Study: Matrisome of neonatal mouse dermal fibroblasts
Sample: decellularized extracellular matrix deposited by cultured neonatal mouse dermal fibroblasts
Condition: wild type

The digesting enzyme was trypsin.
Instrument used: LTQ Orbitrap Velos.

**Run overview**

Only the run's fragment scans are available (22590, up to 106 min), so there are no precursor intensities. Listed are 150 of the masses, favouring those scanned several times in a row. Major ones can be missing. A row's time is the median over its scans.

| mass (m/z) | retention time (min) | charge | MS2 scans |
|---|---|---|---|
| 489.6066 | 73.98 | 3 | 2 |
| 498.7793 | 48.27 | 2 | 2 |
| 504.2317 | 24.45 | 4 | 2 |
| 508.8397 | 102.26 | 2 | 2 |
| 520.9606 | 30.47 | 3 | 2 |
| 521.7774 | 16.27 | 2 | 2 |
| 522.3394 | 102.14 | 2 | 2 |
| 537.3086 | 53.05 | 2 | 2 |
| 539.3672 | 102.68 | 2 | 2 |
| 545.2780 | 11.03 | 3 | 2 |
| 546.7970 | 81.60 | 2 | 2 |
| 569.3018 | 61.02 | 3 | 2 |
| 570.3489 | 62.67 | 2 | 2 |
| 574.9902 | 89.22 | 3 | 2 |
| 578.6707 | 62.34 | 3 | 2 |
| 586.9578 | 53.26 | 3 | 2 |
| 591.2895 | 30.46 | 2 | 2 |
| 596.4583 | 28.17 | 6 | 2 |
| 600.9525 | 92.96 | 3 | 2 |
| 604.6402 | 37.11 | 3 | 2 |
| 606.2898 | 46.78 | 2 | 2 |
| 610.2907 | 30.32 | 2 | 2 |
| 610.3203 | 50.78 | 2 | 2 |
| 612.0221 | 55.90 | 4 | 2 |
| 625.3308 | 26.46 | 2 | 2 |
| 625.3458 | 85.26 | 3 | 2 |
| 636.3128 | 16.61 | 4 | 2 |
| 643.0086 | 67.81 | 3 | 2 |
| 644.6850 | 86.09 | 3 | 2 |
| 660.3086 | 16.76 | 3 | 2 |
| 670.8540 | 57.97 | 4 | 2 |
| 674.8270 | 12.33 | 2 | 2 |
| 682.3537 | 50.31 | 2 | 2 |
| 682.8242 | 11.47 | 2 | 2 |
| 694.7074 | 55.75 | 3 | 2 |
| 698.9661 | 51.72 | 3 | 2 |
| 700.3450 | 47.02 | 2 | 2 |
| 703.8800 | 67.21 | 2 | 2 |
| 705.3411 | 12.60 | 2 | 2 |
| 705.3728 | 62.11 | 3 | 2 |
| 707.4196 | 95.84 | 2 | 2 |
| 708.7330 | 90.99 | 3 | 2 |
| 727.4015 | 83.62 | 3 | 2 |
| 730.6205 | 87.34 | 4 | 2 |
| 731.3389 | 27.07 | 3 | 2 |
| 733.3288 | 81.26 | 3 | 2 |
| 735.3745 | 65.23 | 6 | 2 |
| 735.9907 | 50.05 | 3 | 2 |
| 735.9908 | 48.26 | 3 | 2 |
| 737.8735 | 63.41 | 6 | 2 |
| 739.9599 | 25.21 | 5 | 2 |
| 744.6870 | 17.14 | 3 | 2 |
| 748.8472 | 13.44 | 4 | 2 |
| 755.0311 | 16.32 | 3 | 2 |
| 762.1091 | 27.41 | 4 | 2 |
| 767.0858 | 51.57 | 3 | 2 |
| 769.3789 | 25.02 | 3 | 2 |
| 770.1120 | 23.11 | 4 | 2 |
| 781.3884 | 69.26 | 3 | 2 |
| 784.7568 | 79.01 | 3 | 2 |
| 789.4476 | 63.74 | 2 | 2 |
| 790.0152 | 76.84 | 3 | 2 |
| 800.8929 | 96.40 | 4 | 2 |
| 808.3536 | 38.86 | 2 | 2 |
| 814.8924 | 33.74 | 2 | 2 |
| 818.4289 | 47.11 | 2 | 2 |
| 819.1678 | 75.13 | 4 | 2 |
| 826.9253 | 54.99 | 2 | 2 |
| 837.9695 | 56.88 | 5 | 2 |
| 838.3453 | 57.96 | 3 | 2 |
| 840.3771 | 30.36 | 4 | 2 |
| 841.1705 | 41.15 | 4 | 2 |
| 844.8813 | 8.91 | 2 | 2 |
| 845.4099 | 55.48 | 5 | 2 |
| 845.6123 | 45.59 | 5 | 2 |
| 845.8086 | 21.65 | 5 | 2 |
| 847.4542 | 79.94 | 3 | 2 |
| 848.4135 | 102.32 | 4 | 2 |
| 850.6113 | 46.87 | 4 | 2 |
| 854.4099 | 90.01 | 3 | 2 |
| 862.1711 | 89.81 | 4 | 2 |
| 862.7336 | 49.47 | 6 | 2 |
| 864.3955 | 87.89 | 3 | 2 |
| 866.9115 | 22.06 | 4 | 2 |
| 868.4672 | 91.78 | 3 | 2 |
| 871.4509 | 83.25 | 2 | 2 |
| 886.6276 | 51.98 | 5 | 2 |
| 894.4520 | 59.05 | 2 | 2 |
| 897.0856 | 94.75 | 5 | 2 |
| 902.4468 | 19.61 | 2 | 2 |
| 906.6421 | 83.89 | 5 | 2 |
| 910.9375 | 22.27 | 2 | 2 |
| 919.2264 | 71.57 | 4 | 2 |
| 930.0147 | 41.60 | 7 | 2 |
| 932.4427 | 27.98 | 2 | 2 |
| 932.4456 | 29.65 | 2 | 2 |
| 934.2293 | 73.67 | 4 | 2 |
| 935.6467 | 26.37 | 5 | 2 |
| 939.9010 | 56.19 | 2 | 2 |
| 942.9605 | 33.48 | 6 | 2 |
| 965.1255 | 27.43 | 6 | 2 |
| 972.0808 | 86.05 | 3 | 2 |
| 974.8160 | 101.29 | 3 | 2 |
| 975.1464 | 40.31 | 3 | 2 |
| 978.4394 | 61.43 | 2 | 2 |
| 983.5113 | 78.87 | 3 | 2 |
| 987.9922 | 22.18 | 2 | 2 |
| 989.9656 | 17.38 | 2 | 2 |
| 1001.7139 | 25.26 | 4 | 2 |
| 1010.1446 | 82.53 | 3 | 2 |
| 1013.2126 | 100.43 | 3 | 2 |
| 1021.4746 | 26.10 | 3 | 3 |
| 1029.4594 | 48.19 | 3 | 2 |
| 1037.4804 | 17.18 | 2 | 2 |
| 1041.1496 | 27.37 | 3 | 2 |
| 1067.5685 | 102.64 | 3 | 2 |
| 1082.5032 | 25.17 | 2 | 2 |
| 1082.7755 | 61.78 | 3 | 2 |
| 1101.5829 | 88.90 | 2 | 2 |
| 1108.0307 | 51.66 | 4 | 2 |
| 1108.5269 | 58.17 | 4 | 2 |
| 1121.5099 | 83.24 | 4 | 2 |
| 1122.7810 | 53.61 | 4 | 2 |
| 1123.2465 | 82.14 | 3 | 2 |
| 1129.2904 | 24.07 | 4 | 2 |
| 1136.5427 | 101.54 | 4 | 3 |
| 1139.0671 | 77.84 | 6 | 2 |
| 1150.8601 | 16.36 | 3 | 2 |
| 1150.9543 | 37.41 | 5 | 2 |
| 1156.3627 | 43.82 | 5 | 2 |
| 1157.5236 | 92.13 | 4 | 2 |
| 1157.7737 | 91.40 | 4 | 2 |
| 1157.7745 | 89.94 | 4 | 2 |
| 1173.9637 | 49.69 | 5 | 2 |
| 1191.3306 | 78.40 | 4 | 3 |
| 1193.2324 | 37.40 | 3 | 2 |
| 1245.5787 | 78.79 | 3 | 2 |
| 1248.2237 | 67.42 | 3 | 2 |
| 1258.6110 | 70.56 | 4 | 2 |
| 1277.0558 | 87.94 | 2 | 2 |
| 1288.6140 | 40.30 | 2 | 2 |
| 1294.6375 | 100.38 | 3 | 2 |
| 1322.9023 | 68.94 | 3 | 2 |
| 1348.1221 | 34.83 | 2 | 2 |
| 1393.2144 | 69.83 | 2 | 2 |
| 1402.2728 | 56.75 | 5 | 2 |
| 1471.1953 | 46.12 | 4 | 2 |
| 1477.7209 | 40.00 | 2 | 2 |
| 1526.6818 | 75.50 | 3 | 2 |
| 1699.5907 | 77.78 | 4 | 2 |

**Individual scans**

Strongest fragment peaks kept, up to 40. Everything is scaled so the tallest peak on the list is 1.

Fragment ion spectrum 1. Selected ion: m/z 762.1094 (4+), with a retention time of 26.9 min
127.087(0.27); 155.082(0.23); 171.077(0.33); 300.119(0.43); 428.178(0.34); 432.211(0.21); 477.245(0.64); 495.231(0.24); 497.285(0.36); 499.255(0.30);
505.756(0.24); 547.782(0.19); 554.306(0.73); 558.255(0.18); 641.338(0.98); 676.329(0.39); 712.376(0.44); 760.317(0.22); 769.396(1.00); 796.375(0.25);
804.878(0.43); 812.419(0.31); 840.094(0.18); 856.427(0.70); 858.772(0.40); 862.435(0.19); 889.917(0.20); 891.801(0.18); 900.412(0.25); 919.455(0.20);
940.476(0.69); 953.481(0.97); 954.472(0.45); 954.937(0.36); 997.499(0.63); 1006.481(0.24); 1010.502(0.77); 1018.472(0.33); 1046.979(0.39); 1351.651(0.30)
Candidate peptides:
* GHRGFSGLQGPP(+15.99)GSP(+15.99)GSP(+15.99)GEQGPSGASGPAGPR | less likely, 35%
Protein: Collagen alpha-1(I) chain (Col1a1, P11087), if the peptide is right
Assigned peaks:
m/z 127.087: internal GP-CO
m/z 155.082: internal GP
m/z 171.077: internal P(+15.99)G
m/z 300.119: internal P(+15.99)GE
m/z 428.178: internal P(+15.99)GEQ
m/z 477.245: y11^2
m/z 497.285: y5
m/z 499.255: b10^2
m/z 505.756: y12^2
m/z 547.782: b11^2
m/z 554.306: y6
m/z 641.338: y7
m/z 676.329: b14^2
m/z 712.376: y8
m/z 769.396: y9
m/z 796.375: b17-NH3^2
m/z 804.878: b17^2
m/z 812.419: b8
m/z 856.427: y10
m/z 889.917: b19^2
m/z 940.476: b9
m/z 953.481: y11
m/z 997.499: b10
m/z 1010.502: y12
m/z 1018.472: b21^2
m/z 1046.979: b22^2
m/z 1351.651: b14

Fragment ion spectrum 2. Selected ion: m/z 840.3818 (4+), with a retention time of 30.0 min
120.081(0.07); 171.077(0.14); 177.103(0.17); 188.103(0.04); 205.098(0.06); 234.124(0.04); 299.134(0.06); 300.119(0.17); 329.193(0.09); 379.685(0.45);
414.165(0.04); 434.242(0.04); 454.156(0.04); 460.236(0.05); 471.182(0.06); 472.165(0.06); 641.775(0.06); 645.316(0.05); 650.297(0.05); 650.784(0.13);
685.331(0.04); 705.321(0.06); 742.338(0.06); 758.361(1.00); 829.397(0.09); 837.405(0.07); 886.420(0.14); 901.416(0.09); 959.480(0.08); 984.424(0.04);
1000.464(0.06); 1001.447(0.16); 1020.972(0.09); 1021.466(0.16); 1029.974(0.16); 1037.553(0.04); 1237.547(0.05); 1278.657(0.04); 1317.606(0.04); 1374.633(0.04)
Candidate peptides:
* GYPGLDGAKGEAGAP(+15.99)GVKGESGSP(+15.99)GENGSP(+15.99)GP(+15.99)MGPR | less likely, 10%
* GYP(+15.99)GLDGAKGEAGAPGVKGESGSP(+15.99)GENGSP(+15.99)GP(+15.99)MGPR | less likely, 10%
The peaks do not settle the modification site.
Protein: Collagen alpha-1(II) chain (Col2a1, P28481), if the peptide is right
Assigned peaks under the best match:
m/z 299.134: internal GAP(+15.99)G
m/z 300.119: internal P(+15.99)GE
m/z 329.193: y3
m/z 414.165: internal P(+15.99)GEN
m/z 460.236: y4
m/z 471.182: internal P(+15.99)GENG
m/z 641.775: y13-H2O^2
m/z 650.784: y13^2
m/z 984.424: y10-NH3
m/z 1001.447: y10

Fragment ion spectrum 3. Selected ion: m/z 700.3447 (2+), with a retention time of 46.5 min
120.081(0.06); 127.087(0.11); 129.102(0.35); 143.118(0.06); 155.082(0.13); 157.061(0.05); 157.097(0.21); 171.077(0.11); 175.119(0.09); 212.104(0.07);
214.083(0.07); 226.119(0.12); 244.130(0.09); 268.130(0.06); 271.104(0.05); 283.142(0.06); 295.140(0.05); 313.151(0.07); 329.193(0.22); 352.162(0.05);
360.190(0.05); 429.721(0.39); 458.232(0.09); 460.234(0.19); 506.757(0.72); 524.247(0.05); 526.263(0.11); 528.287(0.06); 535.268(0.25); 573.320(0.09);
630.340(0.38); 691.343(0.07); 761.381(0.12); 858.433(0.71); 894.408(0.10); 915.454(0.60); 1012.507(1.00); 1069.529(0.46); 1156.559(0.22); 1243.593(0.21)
Candidate peptides:
* GVSSGPGPMGLMGPR | almost certain, 99%
Protein: Collagen alpha-2(I) chain (Col1a2, Q01149)
Assigned peaks:
m/z 127.087: internal GP-CO
m/z 129.102: a2
m/z 155.082: internal GP
m/z 157.097: b2
m/z 175.119: y1
m/z 212.104: internal GPG
m/z 226.119: b3-H2O
m/z 244.130: b3
m/z 313.151: b4-H2O
m/z 329.193: y3
m/z 429.721: y8^2
m/z 458.232: y9^2
m/z 460.234: y4
m/z 506.757: y10^2
m/z 524.247: b7-H2O
m/z 535.268: y11^2
m/z 573.320: y5
m/z 630.340: y6
m/z 691.343: parent-H2O^2
m/z 761.381: y7
m/z 858.433: y8
m/z 915.454: y9
m/z 1012.507: y10
m/z 1069.529: y11
m/z 1156.559: y12
m/z 1243.593: y13

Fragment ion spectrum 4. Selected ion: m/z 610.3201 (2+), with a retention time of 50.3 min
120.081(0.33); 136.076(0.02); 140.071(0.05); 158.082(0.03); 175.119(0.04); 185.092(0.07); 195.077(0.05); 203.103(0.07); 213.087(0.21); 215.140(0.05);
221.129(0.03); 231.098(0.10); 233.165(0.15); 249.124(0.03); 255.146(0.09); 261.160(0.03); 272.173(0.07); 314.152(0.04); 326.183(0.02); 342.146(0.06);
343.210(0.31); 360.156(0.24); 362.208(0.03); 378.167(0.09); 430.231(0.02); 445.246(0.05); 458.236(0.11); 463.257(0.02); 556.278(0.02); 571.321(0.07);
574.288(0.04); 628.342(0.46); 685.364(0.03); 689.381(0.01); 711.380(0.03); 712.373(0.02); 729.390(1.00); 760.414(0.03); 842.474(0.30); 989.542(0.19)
Candidate peptides:
* ETFITGLDAPR | almost certain, 99%
Protein: Tenascin (Tnc, Q80YX1)
Assigned peaks:
m/z 120.081: Imm-F
m/z 175.119: y1
m/z 203.103: a2
m/z 213.087: b2-H2O
m/z 215.140: internal IT
m/z 221.129: internal TF-CO
m/z 231.098: b2
m/z 233.165: internal FI-CO
m/z 249.124: internal TF
m/z 255.146: y2-NH3
m/z 261.160: internal FI
m/z 272.173: y2
m/z 326.183: y3-NH3
m/z 343.210: y3
m/z 360.156: b3-H2O
m/z 362.208: internal TFI
m/z 378.167: b3
m/z 458.236: y4
m/z 463.257: internal TFIT
m/z 571.321: y5
m/z 574.288: b5-H2O
m/z 628.342: y6
m/z 711.380: y7-H2O
m/z 729.390: y7
m/z 842.474: y8
m/z 989.542: y9

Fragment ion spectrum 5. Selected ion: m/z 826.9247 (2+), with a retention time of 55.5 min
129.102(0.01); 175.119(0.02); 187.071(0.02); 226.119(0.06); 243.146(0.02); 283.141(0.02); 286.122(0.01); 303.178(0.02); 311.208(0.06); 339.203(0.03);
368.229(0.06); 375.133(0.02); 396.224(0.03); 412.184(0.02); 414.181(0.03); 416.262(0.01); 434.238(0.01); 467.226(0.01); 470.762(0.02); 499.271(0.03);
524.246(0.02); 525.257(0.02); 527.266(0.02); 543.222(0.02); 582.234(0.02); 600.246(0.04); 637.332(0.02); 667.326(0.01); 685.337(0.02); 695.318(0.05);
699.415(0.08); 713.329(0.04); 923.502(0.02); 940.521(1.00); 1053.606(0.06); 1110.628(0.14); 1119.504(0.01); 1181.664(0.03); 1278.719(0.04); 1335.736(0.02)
Candidate peptides:
* GEMGPAGIP(+15.99)GAP(+15.99)GLIGAR | more likely than not, 70%
Protein: Collagen alpha-1(III) chain (Col3a1, P08121), if the peptide is right
Assigned peaks:
m/z 175.119: y1
m/z 187.071: b2
m/z 226.119: internal GPA
m/z 283.141: internal GPAG
m/z 286.122: internal MGP
m/z 303.178: y3
m/z 339.203: internal PAGI
m/z 375.133: b4
m/z 412.184: internal P(+15.99)GAP(+15.99)G
m/z 416.262: y4
m/z 470.762: y10^2
m/z 543.222: b6
m/z 582.234: b7-H2O
m/z 600.246: b7
m/z 685.337: a8
m/z 695.318: b8-H2O
m/z 699.415: y7
m/z 713.329: b8
m/z 923.502: y10-NH3
m/z 940.521: y10
m/z 1053.606: y11
m/z 1110.628: y12
m/z 1181.664: y13
m/z 1278.719: y14
m/z 1335.736: y15

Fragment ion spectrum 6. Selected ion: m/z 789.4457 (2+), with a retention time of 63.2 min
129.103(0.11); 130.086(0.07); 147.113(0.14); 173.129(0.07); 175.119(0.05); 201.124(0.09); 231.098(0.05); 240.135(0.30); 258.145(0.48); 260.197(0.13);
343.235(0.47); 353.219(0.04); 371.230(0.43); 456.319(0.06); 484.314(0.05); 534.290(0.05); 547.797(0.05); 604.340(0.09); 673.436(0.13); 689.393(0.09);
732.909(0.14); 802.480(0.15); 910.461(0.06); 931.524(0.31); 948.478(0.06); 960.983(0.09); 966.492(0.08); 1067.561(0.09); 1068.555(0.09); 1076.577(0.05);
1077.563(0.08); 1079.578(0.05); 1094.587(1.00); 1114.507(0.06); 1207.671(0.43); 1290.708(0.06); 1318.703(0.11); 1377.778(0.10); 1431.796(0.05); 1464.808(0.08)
Candidate peptides:
* ISGLIYEETRGVLK | almost certain, 99%
Protein: Histone H4 (H4c1, P62806)
Assigned peaks:
m/z 129.103: y1-H2O
m/z 130.086: y1-NH3
m/z 147.113: y1
m/z 173.129: a2
m/z 201.124: b2
m/z 231.098: internal ET
m/z 240.135: b3-H2O
m/z 258.145: b3
m/z 260.197: y2
m/z 343.235: a4
m/z 353.219: b4-H2O
m/z 371.230: b4
m/z 456.319: a5
m/z 484.314: b5
m/z 547.797: y9^2
m/z 604.340: y10^2
m/z 673.436: y6
m/z 689.393: y12^2
m/z 732.909: y13^2
m/z 802.480: y7
m/z 931.524: y8
m/z 1076.577: y9-H2O
m/z 1077.563: y9-NH3
m/z 1094.587: y9
m/z 1207.671: y10
m/z 1290.708: a12
m/z 1318.703: b12
m/z 1377.778: y12
m/z 1431.796: b13
m/z 1464.808: y13

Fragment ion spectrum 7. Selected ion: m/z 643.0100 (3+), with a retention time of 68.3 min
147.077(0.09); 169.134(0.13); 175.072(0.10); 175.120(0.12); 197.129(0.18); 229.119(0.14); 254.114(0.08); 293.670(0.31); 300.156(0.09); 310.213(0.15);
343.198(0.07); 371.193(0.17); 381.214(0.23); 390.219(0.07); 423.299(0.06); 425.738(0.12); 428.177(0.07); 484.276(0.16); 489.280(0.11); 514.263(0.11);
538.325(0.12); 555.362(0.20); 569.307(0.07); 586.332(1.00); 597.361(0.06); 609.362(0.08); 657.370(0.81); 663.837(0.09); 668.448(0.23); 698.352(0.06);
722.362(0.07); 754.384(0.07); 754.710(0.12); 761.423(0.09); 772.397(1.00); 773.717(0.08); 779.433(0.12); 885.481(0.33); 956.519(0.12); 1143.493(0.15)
Candidate peptides:
* SSPVIIDASTAIDAPSNLR | almost certain, 99%
Protein: Fibronectin (Fn1, P11276)
Assigned peaks:
m/z 147.077: a2
m/z 169.134: internal PV-CO
m/z 175.072: b2
m/z 175.120: y1
m/z 197.129: internal PV
m/z 229.119: internal ID
m/z 254.114: b3-H2O
m/z 293.670: y5^2
m/z 300.156: internal IDA
m/z 310.213: internal PVI
m/z 343.198: a4
m/z 371.193: b4
m/z 423.299: internal PVII
m/z 484.276: b5
m/z 489.280: y4
m/z 538.325: internal PVIID
m/z 569.307: y5-NH3
m/z 586.332: y5
m/z 597.361: b6
m/z 609.362: internal PVIIDA
m/z 657.370: y6
m/z 754.384: y7-H2O
m/z 772.397: y7
m/z 885.481: y8
m/z 956.519: y9

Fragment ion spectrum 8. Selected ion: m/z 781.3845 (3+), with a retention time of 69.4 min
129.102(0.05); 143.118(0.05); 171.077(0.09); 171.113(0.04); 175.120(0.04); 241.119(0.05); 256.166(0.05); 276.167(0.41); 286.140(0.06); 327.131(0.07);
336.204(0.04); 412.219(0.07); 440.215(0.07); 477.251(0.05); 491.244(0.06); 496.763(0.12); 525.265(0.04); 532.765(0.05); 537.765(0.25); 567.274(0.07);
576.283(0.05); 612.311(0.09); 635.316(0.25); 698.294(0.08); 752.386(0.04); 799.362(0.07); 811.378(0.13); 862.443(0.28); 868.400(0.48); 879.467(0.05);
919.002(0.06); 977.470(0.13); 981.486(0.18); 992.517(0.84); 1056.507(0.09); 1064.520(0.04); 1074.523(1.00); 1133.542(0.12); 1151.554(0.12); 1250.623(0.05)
Candidate peptides:
* VVHC(+57.02)SDLGLTSVPN(+0.98)NIPFDTR | almost certain, 98%
Protein: Asporin (Aspn, Q99MQ4)
Assigned peaks:
m/z 143.118: internal LG-CO
m/z 171.113: internal LG
m/z 175.120: y1
m/z 276.167: y2
m/z 286.140: internal DLG
m/z 327.131: internal PN(+0.98)N
m/z 336.204: b3
m/z 440.215: internal PN(+0.98)NI
m/z 491.244: b9^2
m/z 532.765: b10-H2O^2
m/z 537.765: y9^2
m/z 576.283: b11-H2O^2
m/z 635.316: y5
m/z 698.294: b6
m/z 811.378: b7
m/z 862.443: y7
m/z 868.400: b8
m/z 977.470: y8
m/z 981.486: b9
m/z 1056.507: y9-H2O
m/z 1064.520: b10-H2O
m/z 1074.523: y9
m/z 1151.554: b11-H2O
m/z 1250.623: b12-H2O

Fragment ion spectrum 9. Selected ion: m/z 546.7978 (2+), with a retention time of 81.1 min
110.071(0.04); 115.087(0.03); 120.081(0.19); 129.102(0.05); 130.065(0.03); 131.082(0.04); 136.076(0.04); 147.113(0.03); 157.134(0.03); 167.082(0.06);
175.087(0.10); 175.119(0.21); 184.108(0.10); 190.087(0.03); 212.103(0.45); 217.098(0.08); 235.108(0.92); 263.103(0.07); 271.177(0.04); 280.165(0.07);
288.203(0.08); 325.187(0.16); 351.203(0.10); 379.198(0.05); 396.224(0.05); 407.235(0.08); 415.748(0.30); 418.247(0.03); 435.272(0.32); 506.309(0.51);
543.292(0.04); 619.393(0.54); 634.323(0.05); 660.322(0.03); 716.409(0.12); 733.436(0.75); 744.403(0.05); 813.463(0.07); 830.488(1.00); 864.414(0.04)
Candidate peptides:
* DFPNLAFIR | almost certain, 99%
Protein: Prolargin (Prelp, Q9JK53)
Assigned peaks:
m/z 120.081: Imm-F
m/z 175.119: y1
m/z 184.108: internal PN-CO
m/z 212.103: internal PN
m/z 235.108: a2
m/z 263.103: b2
m/z 271.177: y2-NH3
m/z 288.203: y2
m/z 325.187: internal PNL
m/z 396.224: internal PNLA
m/z 407.235: y7-NH3^2
m/z 415.748: y7^2
m/z 418.247: y3-NH3
m/z 435.272: y3
m/z 506.309: y4
m/z 543.292: internal PNLAF
m/z 619.393: y5
m/z 716.409: y6-NH3
m/z 733.436: y6
m/z 813.463: y7-NH3
m/z 830.488: y7

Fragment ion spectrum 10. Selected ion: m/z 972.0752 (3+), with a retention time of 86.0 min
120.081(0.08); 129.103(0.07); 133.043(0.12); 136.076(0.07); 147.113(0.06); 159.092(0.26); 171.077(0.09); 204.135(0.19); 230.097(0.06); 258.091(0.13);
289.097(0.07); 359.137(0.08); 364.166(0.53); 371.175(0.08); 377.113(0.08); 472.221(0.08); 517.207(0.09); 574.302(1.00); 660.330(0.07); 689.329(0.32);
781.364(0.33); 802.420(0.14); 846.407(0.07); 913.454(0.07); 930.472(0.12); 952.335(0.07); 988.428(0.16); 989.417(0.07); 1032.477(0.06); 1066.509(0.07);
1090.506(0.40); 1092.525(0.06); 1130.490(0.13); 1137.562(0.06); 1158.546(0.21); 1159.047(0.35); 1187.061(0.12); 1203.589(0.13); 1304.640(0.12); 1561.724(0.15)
Candidate peptides:
* SEC(+57.02)C(+57.02)SSLGAAWGSPC(+57.02)TIC(+57.02)QLDPIC(+57.02)GK | almost certain, 99%
Protein: Fibrillin-1 (Fbn1, Q61554)
Assigned peaks:
m/z 129.103: y1-H2O
m/z 133.043: Imm-C(cam)
m/z 147.113: y1
m/z 159.092: Imm-W
m/z 204.135: y2
m/z 230.097: internal PC(+57.02)-CO
m/z 258.091: internal PC(+57.02)
m/z 289.097: internal C(+57.02)Q
m/z 359.137: internal PC(+57.02)T
m/z 364.166: y3
m/z 371.175: internal PIC(+57.02)
m/z 377.113: b3
m/z 472.221: internal PC(+57.02)TI
m/z 517.207: internal C(+57.02)QLD
m/z 574.302: y5
m/z 689.329: y6
m/z 781.364: y13^2
m/z 802.420: y7
m/z 913.454: y8-NH3
m/z 930.472: y8
m/z 1090.506: y9
m/z 1203.589: y10
m/z 1304.640: y11
m/z 1561.724: y13

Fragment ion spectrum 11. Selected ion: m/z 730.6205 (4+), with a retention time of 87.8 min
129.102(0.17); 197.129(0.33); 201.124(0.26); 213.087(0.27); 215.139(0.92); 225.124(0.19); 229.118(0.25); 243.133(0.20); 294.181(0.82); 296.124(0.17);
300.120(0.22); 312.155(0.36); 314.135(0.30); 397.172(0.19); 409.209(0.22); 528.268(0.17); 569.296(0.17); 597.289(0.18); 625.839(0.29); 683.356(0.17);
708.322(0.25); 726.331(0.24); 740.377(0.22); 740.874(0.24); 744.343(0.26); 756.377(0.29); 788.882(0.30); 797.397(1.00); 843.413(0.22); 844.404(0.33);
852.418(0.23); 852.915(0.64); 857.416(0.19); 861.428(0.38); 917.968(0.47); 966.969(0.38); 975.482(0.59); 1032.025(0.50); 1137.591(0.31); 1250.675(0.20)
Candidate peptides:
* EISPDTTLLDLQNNDISELRKDDFK | almost certain, 99%
Protein: Biglycan (Bgn, P28653)
Assigned peaks:
m/z 129.102: y1-H2O
m/z 201.124: internal IS
m/z 213.087: internal PD
m/z 215.139: a2
m/z 225.124: b2-H2O
m/z 229.118: internal LD
m/z 243.133: b2
m/z 294.181: y2
m/z 296.124: internal PDT-H2O
m/z 300.120: internal SPD
m/z 312.155: b3-H2O
m/z 314.135: internal PDT
m/z 409.209: y3
m/z 528.268: internal PDTTL
m/z 569.296: y9^2
m/z 625.839: y10^2
m/z 683.356: y11^2
m/z 726.331: b7-H2O
m/z 740.377: y12^2
m/z 740.874: y12^2 M+1
m/z 744.343: b7
m/z 788.882: y13-NH3^2
m/z 797.397: y13^2
m/z 852.418: y14-H2O^2
m/z 852.915: y14-NH3^2
m/z 861.428: y14^2
m/z 917.968: y15^2
m/z 966.969: y16-NH3^2
m/z 975.482: y16^2
m/z 1032.025: y17^2
m/z 1137.591: y9
m/z 1250.675: y10

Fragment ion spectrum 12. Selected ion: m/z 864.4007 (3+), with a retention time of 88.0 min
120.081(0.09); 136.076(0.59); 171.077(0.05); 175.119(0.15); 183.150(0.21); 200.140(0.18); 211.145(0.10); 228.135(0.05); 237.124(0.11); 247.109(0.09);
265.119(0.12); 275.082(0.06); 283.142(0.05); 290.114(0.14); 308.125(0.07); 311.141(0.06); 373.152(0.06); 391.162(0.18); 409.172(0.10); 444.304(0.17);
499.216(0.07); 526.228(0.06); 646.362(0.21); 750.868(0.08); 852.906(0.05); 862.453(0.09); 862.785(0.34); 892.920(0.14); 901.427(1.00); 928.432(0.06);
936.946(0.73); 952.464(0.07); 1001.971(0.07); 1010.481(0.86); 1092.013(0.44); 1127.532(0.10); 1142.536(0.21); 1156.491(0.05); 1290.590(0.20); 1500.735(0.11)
Candidate peptides:
* GSYTYFAPSNEAWENLDSDIRR | highly likely, 90%
Protein: Periostin (Postn, Q62009)
Assigned peaks:
m/z 120.081: Imm-F
m/z 136.076: Imm-Y
m/z 175.119: y1
m/z 200.140: internal NL-CO
m/z 228.135: internal NL
m/z 237.124: internal YT-CO
m/z 247.109: internal YT-H2O
m/z 265.119: internal YT
m/z 283.142: internal YF-CO
m/z 290.114: b3-H2O
m/z 308.125: b3
m/z 311.141: internal YF
m/z 391.162: b4-H2O
m/z 409.172: b4
m/z 444.304: y3
m/z 499.216: internal PSNEA
m/z 646.362: y5
m/z 852.906: y14^2
m/z 892.920: y15-NH3^2
m/z 901.427: y15^2
m/z 928.432: y16-NH3^2
m/z 936.946: y16^2
m/z 1001.971: y17-NH3^2
m/z 1010.481: y17^2
m/z 1092.013: y18^2
m/z 1142.536: y19^2

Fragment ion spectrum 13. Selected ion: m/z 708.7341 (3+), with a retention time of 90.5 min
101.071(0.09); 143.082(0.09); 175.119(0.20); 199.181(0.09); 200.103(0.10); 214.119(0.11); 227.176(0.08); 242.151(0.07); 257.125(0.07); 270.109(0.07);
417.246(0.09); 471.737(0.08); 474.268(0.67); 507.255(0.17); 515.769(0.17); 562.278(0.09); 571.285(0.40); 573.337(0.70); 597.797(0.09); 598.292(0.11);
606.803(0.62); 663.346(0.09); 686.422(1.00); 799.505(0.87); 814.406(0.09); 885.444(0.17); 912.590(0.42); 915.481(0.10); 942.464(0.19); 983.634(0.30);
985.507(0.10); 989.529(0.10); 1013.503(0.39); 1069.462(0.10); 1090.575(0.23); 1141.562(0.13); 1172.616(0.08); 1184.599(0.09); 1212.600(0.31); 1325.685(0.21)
Candidate peptides:
* ASEELRQAGAQALILVGLER | almost certain, 99%
Protein: Collagen alpha-3(VI) chain (Col6a3, E9PWQ3)
Assigned peaks:
m/z 101.071: Imm-Q
m/z 175.119: y1
m/z 199.181: internal LI-CO
m/z 200.103: internal QA
m/z 227.176: internal LI
m/z 257.125: internal QAG
m/z 270.109: b3-H2O
m/z 417.246: y3
m/z 471.737: b9^2
m/z 474.268: y4
m/z 507.255: b10^2
m/z 562.278: b11-H2O^2
m/z 571.285: b11^2
m/z 573.337: y5
m/z 597.797: b12-H2O^2
m/z 598.292: b12-NH3^2
m/z 606.803: b12^2
m/z 663.346: b13^2
m/z 686.422: y6
m/z 799.505: y7
m/z 814.406: b7
m/z 885.444: b8
m/z 912.590: y8
m/z 942.464: b9
m/z 983.634: y9
m/z 985.507: a10
m/z 1013.503: b10
m/z 1141.562: b11
m/z 1184.599: a12
m/z 1212.600: b12
m/z 1325.685: b13

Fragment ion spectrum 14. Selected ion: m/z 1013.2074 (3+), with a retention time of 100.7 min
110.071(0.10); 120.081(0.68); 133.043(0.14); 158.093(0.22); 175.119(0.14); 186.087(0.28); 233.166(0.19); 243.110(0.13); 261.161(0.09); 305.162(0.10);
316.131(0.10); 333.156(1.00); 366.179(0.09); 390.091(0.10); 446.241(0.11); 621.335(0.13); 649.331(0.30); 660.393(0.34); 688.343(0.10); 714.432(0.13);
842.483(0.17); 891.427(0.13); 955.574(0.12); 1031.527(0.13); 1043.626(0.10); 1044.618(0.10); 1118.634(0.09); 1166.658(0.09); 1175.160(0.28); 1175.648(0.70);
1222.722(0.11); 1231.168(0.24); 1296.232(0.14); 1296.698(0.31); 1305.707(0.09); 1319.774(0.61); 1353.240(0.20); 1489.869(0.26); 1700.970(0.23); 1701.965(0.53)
Candidate peptides:
* NAFINQPTAELHPN(+0.98)GLPPSYTIILLFR | highly likely, 85%
Protein: Collagen alpha-1(XII) chain (Col12a1, Q60847)
Assigned peaks:
m/z 110.071: Imm-H
m/z 120.081: Imm-F
m/z 158.093: a2
m/z 175.119: y1
m/z 186.087: b2
m/z 233.166: internal FI-CO
m/z 243.110: internal NQ
m/z 261.161: internal FI
m/z 305.162: a3
m/z 316.131: b3-NH3
m/z 333.156: b3
m/z 446.241: b4
m/z 649.331: internal PTAELH
m/z 660.393: y11^2
m/z 688.343: b6
m/z 842.483: y15-H2O^2
m/z 1175.648: y21^2
m/z 1222.722: y10
m/z 1231.168: y22-NH3^2
m/z 1296.698: y23^2
m/z 1319.774: y11
m/z 1353.240: y24^2
m/z 1489.869: y13
m/z 1701.965: y15

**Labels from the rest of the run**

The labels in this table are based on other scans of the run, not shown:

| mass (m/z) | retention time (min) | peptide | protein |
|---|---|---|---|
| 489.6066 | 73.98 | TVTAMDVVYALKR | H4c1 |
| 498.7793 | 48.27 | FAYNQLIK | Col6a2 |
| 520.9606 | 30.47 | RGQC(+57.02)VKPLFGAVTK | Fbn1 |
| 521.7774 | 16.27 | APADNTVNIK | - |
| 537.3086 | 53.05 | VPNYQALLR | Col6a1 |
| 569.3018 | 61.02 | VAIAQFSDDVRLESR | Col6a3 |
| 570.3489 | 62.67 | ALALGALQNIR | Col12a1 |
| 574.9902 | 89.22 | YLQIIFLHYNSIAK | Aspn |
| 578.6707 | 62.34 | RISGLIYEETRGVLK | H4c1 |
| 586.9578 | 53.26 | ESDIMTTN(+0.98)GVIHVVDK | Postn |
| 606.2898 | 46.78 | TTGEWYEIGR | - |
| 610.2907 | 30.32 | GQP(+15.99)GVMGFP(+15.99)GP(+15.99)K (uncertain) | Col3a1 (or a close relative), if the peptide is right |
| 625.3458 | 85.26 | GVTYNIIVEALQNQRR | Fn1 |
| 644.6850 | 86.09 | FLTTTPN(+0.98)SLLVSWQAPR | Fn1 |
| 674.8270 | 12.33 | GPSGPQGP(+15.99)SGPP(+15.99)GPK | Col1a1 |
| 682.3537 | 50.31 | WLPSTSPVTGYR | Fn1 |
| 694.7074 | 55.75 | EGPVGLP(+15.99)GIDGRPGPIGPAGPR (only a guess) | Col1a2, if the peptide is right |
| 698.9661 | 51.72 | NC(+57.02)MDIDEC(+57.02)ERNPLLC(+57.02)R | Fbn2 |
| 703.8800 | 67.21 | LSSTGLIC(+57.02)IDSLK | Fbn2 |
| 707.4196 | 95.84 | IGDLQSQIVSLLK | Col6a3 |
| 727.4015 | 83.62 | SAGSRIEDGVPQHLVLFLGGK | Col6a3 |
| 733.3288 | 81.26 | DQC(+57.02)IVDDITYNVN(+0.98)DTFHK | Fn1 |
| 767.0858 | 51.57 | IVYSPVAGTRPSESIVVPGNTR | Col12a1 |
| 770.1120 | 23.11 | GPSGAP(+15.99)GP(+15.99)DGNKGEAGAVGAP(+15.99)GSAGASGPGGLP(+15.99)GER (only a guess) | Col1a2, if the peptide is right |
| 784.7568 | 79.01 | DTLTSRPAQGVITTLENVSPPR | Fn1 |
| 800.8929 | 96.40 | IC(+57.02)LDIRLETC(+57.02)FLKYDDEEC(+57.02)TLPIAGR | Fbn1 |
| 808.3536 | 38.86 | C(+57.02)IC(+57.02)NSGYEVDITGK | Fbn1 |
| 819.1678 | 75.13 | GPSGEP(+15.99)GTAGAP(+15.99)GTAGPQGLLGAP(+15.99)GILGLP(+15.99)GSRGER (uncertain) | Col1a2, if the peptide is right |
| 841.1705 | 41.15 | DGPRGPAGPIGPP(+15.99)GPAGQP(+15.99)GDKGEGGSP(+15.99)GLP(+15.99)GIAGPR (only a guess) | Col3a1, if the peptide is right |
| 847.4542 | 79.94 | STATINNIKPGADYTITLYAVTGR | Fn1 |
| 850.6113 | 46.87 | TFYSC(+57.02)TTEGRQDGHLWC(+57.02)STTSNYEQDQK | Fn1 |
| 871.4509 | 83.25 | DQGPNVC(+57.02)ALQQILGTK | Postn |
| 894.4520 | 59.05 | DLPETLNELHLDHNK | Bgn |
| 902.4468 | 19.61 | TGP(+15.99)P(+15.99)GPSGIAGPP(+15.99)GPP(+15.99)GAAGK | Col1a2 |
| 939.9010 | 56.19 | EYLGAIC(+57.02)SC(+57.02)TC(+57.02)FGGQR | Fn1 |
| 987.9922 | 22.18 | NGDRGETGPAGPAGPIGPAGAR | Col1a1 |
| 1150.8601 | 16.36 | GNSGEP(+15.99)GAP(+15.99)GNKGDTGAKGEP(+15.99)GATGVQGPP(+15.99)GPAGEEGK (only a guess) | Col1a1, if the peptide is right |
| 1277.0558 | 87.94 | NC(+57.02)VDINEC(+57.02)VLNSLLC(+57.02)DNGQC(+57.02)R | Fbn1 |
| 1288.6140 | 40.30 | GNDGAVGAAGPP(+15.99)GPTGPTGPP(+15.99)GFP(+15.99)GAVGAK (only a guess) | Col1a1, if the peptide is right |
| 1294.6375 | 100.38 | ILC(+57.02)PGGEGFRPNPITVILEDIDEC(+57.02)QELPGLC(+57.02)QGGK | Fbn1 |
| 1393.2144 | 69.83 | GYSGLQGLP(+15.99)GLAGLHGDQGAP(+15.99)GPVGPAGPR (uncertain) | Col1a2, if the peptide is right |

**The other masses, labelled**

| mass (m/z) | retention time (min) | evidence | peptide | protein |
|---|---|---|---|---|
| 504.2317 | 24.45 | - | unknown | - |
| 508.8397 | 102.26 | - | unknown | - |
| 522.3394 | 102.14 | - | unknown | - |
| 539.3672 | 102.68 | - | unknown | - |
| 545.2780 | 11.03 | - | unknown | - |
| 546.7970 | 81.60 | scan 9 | DFPNLAFIR | Prelp |
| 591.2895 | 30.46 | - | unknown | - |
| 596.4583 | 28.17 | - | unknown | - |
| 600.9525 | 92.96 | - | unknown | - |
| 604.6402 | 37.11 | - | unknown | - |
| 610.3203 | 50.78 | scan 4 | ETFITGLDAPR | Tnc |
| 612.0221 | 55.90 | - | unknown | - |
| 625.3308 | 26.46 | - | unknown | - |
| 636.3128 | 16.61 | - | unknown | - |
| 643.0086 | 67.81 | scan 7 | SSPVIIDASTAIDAPSNLR | Fn1 |
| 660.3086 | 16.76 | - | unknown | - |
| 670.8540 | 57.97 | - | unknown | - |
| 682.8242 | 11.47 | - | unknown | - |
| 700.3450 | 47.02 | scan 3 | GVSSGPGPMGLMGPR | Col1a2 |
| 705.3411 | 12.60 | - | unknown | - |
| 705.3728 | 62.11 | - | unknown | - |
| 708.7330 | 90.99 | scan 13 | ASEELRQAGAQALILVGLER | Col6a3 |
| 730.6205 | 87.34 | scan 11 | EISPDTTLLDLQNNDISELRKDDFK | Bgn |
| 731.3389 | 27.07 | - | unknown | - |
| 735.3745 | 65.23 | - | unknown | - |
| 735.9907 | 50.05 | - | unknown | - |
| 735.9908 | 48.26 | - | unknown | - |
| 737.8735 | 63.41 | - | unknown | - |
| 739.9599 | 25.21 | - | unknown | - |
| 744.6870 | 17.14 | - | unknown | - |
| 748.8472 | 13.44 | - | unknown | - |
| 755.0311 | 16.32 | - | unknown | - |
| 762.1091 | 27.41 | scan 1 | GHRGFSGLQGPP(+15.99)GSP(+15.99)GSP(+15.99)GEQGPSGASGPAGPR (only a guess) | Col1a1, if the peptide is right |
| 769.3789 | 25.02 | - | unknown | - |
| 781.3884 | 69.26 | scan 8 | VVHC(+57.02)SDLGLTSVPN(+0.98)NIPFDTR | Aspn |
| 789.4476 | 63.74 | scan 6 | ISGLIYEETRGVLK | H4c1 |
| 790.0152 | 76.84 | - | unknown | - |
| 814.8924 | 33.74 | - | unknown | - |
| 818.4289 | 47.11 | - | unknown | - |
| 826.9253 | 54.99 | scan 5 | GEMGPAGIP(+15.99)GAP(+15.99)GLIGAR (uncertain) | Col3a1, if the peptide is right |
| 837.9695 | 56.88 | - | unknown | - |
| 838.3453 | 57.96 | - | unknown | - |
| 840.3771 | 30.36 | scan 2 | GYPGLDGAKGEAGAP(+15.99)GVKGESGSP(+15.99)GENGSP(+15.99)GP(+15.99)MGPR (only a guess) | Col2a1, if the peptide is right |
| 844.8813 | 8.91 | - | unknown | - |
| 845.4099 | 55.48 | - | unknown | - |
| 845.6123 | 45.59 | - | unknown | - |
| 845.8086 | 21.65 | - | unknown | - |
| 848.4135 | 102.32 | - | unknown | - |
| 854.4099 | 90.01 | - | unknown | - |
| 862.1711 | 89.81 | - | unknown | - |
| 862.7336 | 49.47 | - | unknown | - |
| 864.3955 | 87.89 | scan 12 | GSYTYFAPSNEAWENLDSDIRR | Postn |
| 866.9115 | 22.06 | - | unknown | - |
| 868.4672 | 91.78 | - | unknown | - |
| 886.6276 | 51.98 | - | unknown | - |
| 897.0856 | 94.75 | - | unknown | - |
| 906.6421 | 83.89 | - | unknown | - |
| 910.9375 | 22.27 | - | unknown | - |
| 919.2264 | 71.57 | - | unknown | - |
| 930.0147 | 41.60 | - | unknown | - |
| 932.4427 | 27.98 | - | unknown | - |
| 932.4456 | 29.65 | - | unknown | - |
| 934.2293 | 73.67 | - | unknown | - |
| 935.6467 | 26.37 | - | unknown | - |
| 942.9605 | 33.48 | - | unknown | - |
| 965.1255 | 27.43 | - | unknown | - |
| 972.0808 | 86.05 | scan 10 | SEC(+57.02)C(+57.02)SSLGAAWGSPC(+57.02)TIC(+57.02)QLDPIC(+57.02)GK | Fbn1 |
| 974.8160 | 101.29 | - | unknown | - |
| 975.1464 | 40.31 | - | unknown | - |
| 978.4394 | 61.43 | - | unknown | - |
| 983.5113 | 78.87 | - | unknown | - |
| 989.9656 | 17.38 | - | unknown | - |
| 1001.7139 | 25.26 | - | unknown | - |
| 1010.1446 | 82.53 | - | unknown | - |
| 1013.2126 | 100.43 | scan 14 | NAFINQPTAELHPN(+0.98)GLPPSYTIILLFR | Col12a1 |
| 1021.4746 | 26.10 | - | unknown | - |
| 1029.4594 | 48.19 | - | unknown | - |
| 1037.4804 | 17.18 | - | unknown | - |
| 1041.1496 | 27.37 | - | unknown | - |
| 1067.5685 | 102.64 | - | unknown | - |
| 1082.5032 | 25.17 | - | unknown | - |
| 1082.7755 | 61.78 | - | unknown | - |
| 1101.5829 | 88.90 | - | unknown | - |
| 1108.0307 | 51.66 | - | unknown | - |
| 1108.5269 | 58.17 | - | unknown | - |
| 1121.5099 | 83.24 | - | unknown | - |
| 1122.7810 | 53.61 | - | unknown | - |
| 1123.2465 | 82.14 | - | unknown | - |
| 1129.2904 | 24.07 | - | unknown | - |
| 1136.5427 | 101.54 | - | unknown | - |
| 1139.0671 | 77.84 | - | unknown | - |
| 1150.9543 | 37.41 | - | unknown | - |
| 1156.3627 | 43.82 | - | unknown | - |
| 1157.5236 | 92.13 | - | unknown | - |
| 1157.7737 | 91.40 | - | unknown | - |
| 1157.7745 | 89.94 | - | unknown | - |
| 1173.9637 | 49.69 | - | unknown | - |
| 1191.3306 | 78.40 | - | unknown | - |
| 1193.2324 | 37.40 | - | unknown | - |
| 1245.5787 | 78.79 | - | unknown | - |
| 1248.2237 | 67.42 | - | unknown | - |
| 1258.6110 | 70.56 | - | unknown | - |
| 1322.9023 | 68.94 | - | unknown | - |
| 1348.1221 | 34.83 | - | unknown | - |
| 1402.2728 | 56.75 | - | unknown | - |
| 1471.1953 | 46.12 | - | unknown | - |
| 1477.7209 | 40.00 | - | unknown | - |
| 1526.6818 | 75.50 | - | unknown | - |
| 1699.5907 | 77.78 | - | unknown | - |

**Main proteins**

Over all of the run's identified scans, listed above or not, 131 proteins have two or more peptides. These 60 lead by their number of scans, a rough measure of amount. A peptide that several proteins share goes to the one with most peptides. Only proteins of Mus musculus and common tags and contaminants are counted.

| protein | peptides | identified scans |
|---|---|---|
| Fibronectin (Fn1, P11276) | 139 | 469 |
| Collagen alpha-1(I) chain (Col1a1, P11087) | 67 | 418 |
| Fibrillin-1 (Fbn1, Q61554) | 124 | 389 |
| Collagen alpha-3(VI) chain (Col6a3, E9PWQ3) | 139 | 296 |
| Collagen alpha-2(I) chain (Col1a2, Q01149) | 65 | 287 |
| Collagen alpha-1(XII) chain (Col12a1, Q60847) | 133 | 245 |
| Periostin (Postn, Q62009) | 50 | 225 |
| Myosin-9 (Myh9, Q8VDD5) | 106 | 178 |
| Tenascin (Tnc, Q80YX1) | 77 | 146 |
| Collagen alpha-1(VI) chain (Col6a1, Q04857) | 37 | 106 |
| Collagen alpha-2(VI) chain (Col6a2, Q02788) | 37 | 103 |
| Collagen alpha-1(III) chain (Col3a1, P08121) | 36 | 93 |
| Fibrillin-2 (Fbn2, Q61555) | 53 | 88 |
| Biglycan (Bgn, P28653) | 22 | 82 |
| Basement membrane-specific heparan sulfate proteoglycan core protein (Hspg2, Q05793) | 55 | 75 |
| Fibulin-2 (Fbln2, P37889) | 41 | 71 |
| Histone H4 (H4c1, P62806) | 14 | 66 |
| Actin, cytoplasmic 2 (Actg1, P63260) | 20 | 53 |
| Vimentin (Vim, P20152) | 28 | 45 |
| Histone H2AX (H2ax, P27661) (or a close relative) | 6 | 43 |
| Asporin (Aspn, Q99MQ4) | 17 | 40 |
| Serpin H1 (Serpinh1, P19324) | 16 | 36 |
| Prolargin (Prelp, Q9JK53) | 16 | 29 |
| Histone H2B type 1-C/E/G (H2bc4, Q6ZWY9) (or a close relative) | 5 | 28 |
| Myosin-10 (Myh10, Q61879) | 26 | 27 |
| Thrombospondin-1 (Thbs1, P35441) | 22 | 27 |
| Histone H3.2 (H3c2, P84228) | 9 | 27 |
| Collagen alpha-1(V) chain (Col5a1, O88207) | 15 | 26 |
| EMILIN-1 (Emilin1, Q99K41) | 20 | 23 |
| Tubulin alpha-1A chain (Tuba1a, P68369) (or a close relative) | 18 | 23 |
| Albumin (ALB, P02769, Bos taurus), a common contaminant | 18 | 23 |
| Hemoglobin fetal subunit beta (P02081, Bos taurus), a common contaminant | 11 | 22 |
| Myosin light polypeptide 6 (Myl6, Q60605) | 14 | 21 |
| Lumican (Lum, P51885) | 12 | 21 |
| Actin, aortic smooth muscle (Acta2, P62737) (or a close relative) | 10 | 21 |
| Prelamin-A/C (Lmna, P48678) | 16 | 19 |
| Hemoglobin subunit alpha (HBA, P01966, Bos taurus), a common contaminant | 8 | 19 |
| Collagen alpha-2(V) chain (Col5a2, Q3U962) | 12 | 18 |
| Ribosome-binding protein 1 (Rrbp1, Q99PL5) | 15 | 17 |
| Tubulin beta-5 chain (Tubb5, P99024) | 13 | 16 |
| Elongation factor 1-alpha 1 (Eef1a1, P10126) | 10 | 14 |
| Decorin (Dcn, P28654) | 9 | 14 |
| Myosin regulatory light chain 12B (Myl12b, Q3THE2) | 8 | 14 |
| Serine protease HTRA1 (Htra1, Q9R118) | 12 | 13 |
| Immunoglobulin superfamily member 10 (Igsf10, Q3V1M1) | 10 | 12 |
| Dermatopontin (Dpt, Q9QZZ6) | 8 | 12 |
| Microfibrillar-associated protein 2 (Mfap2, P55002) | 4 | 11 |
| Glyceraldehyde-3-phosphate dehydrogenase (Gapdh, P16858) | 9 | 10 |
| Transforming growth factor-beta-induced protein ig-h3 (Tgfbi, P82198) | 7 | 8 |
| Core histone macro-H2A.1 (Macroh2a1, Q9QZQ8) | 7 | 8 |
| Serine protease 23 (Prss23, Q9D6X6) | 6 | 8 |
| Protease 1 (P15636, Achromobacter lyticus), a common contaminant | 6 | 8 |
| EGF-containing fibulin-like extracellular matrix protein 2 (Efemp2, Q9WVJ9) | 6 | 7 |
| Unconventional myosin-Ic (Myo1c, Q9WTI7) | 6 | 7 |
| Trypsin (P00761, Sus scrofa), a common contaminant | 4 | 7 |
| Heterogeneous nuclear ribonucleoprotein U (Hnrnpu, Q8VEK3) | 5 | 6 |
| Gelsolin (Gsn, P13020) | 5 | 6 |
| Latent-transforming growth factor beta-binding protein 2 (Ltbp2, O08999) | 5 | 6 |
| Lysyl oxidase homolog 1 (Loxl1, P97873) | 5 | 6 |
| High mobility group protein HMGI-C (Hmga2, P52927) | 5 | 5 |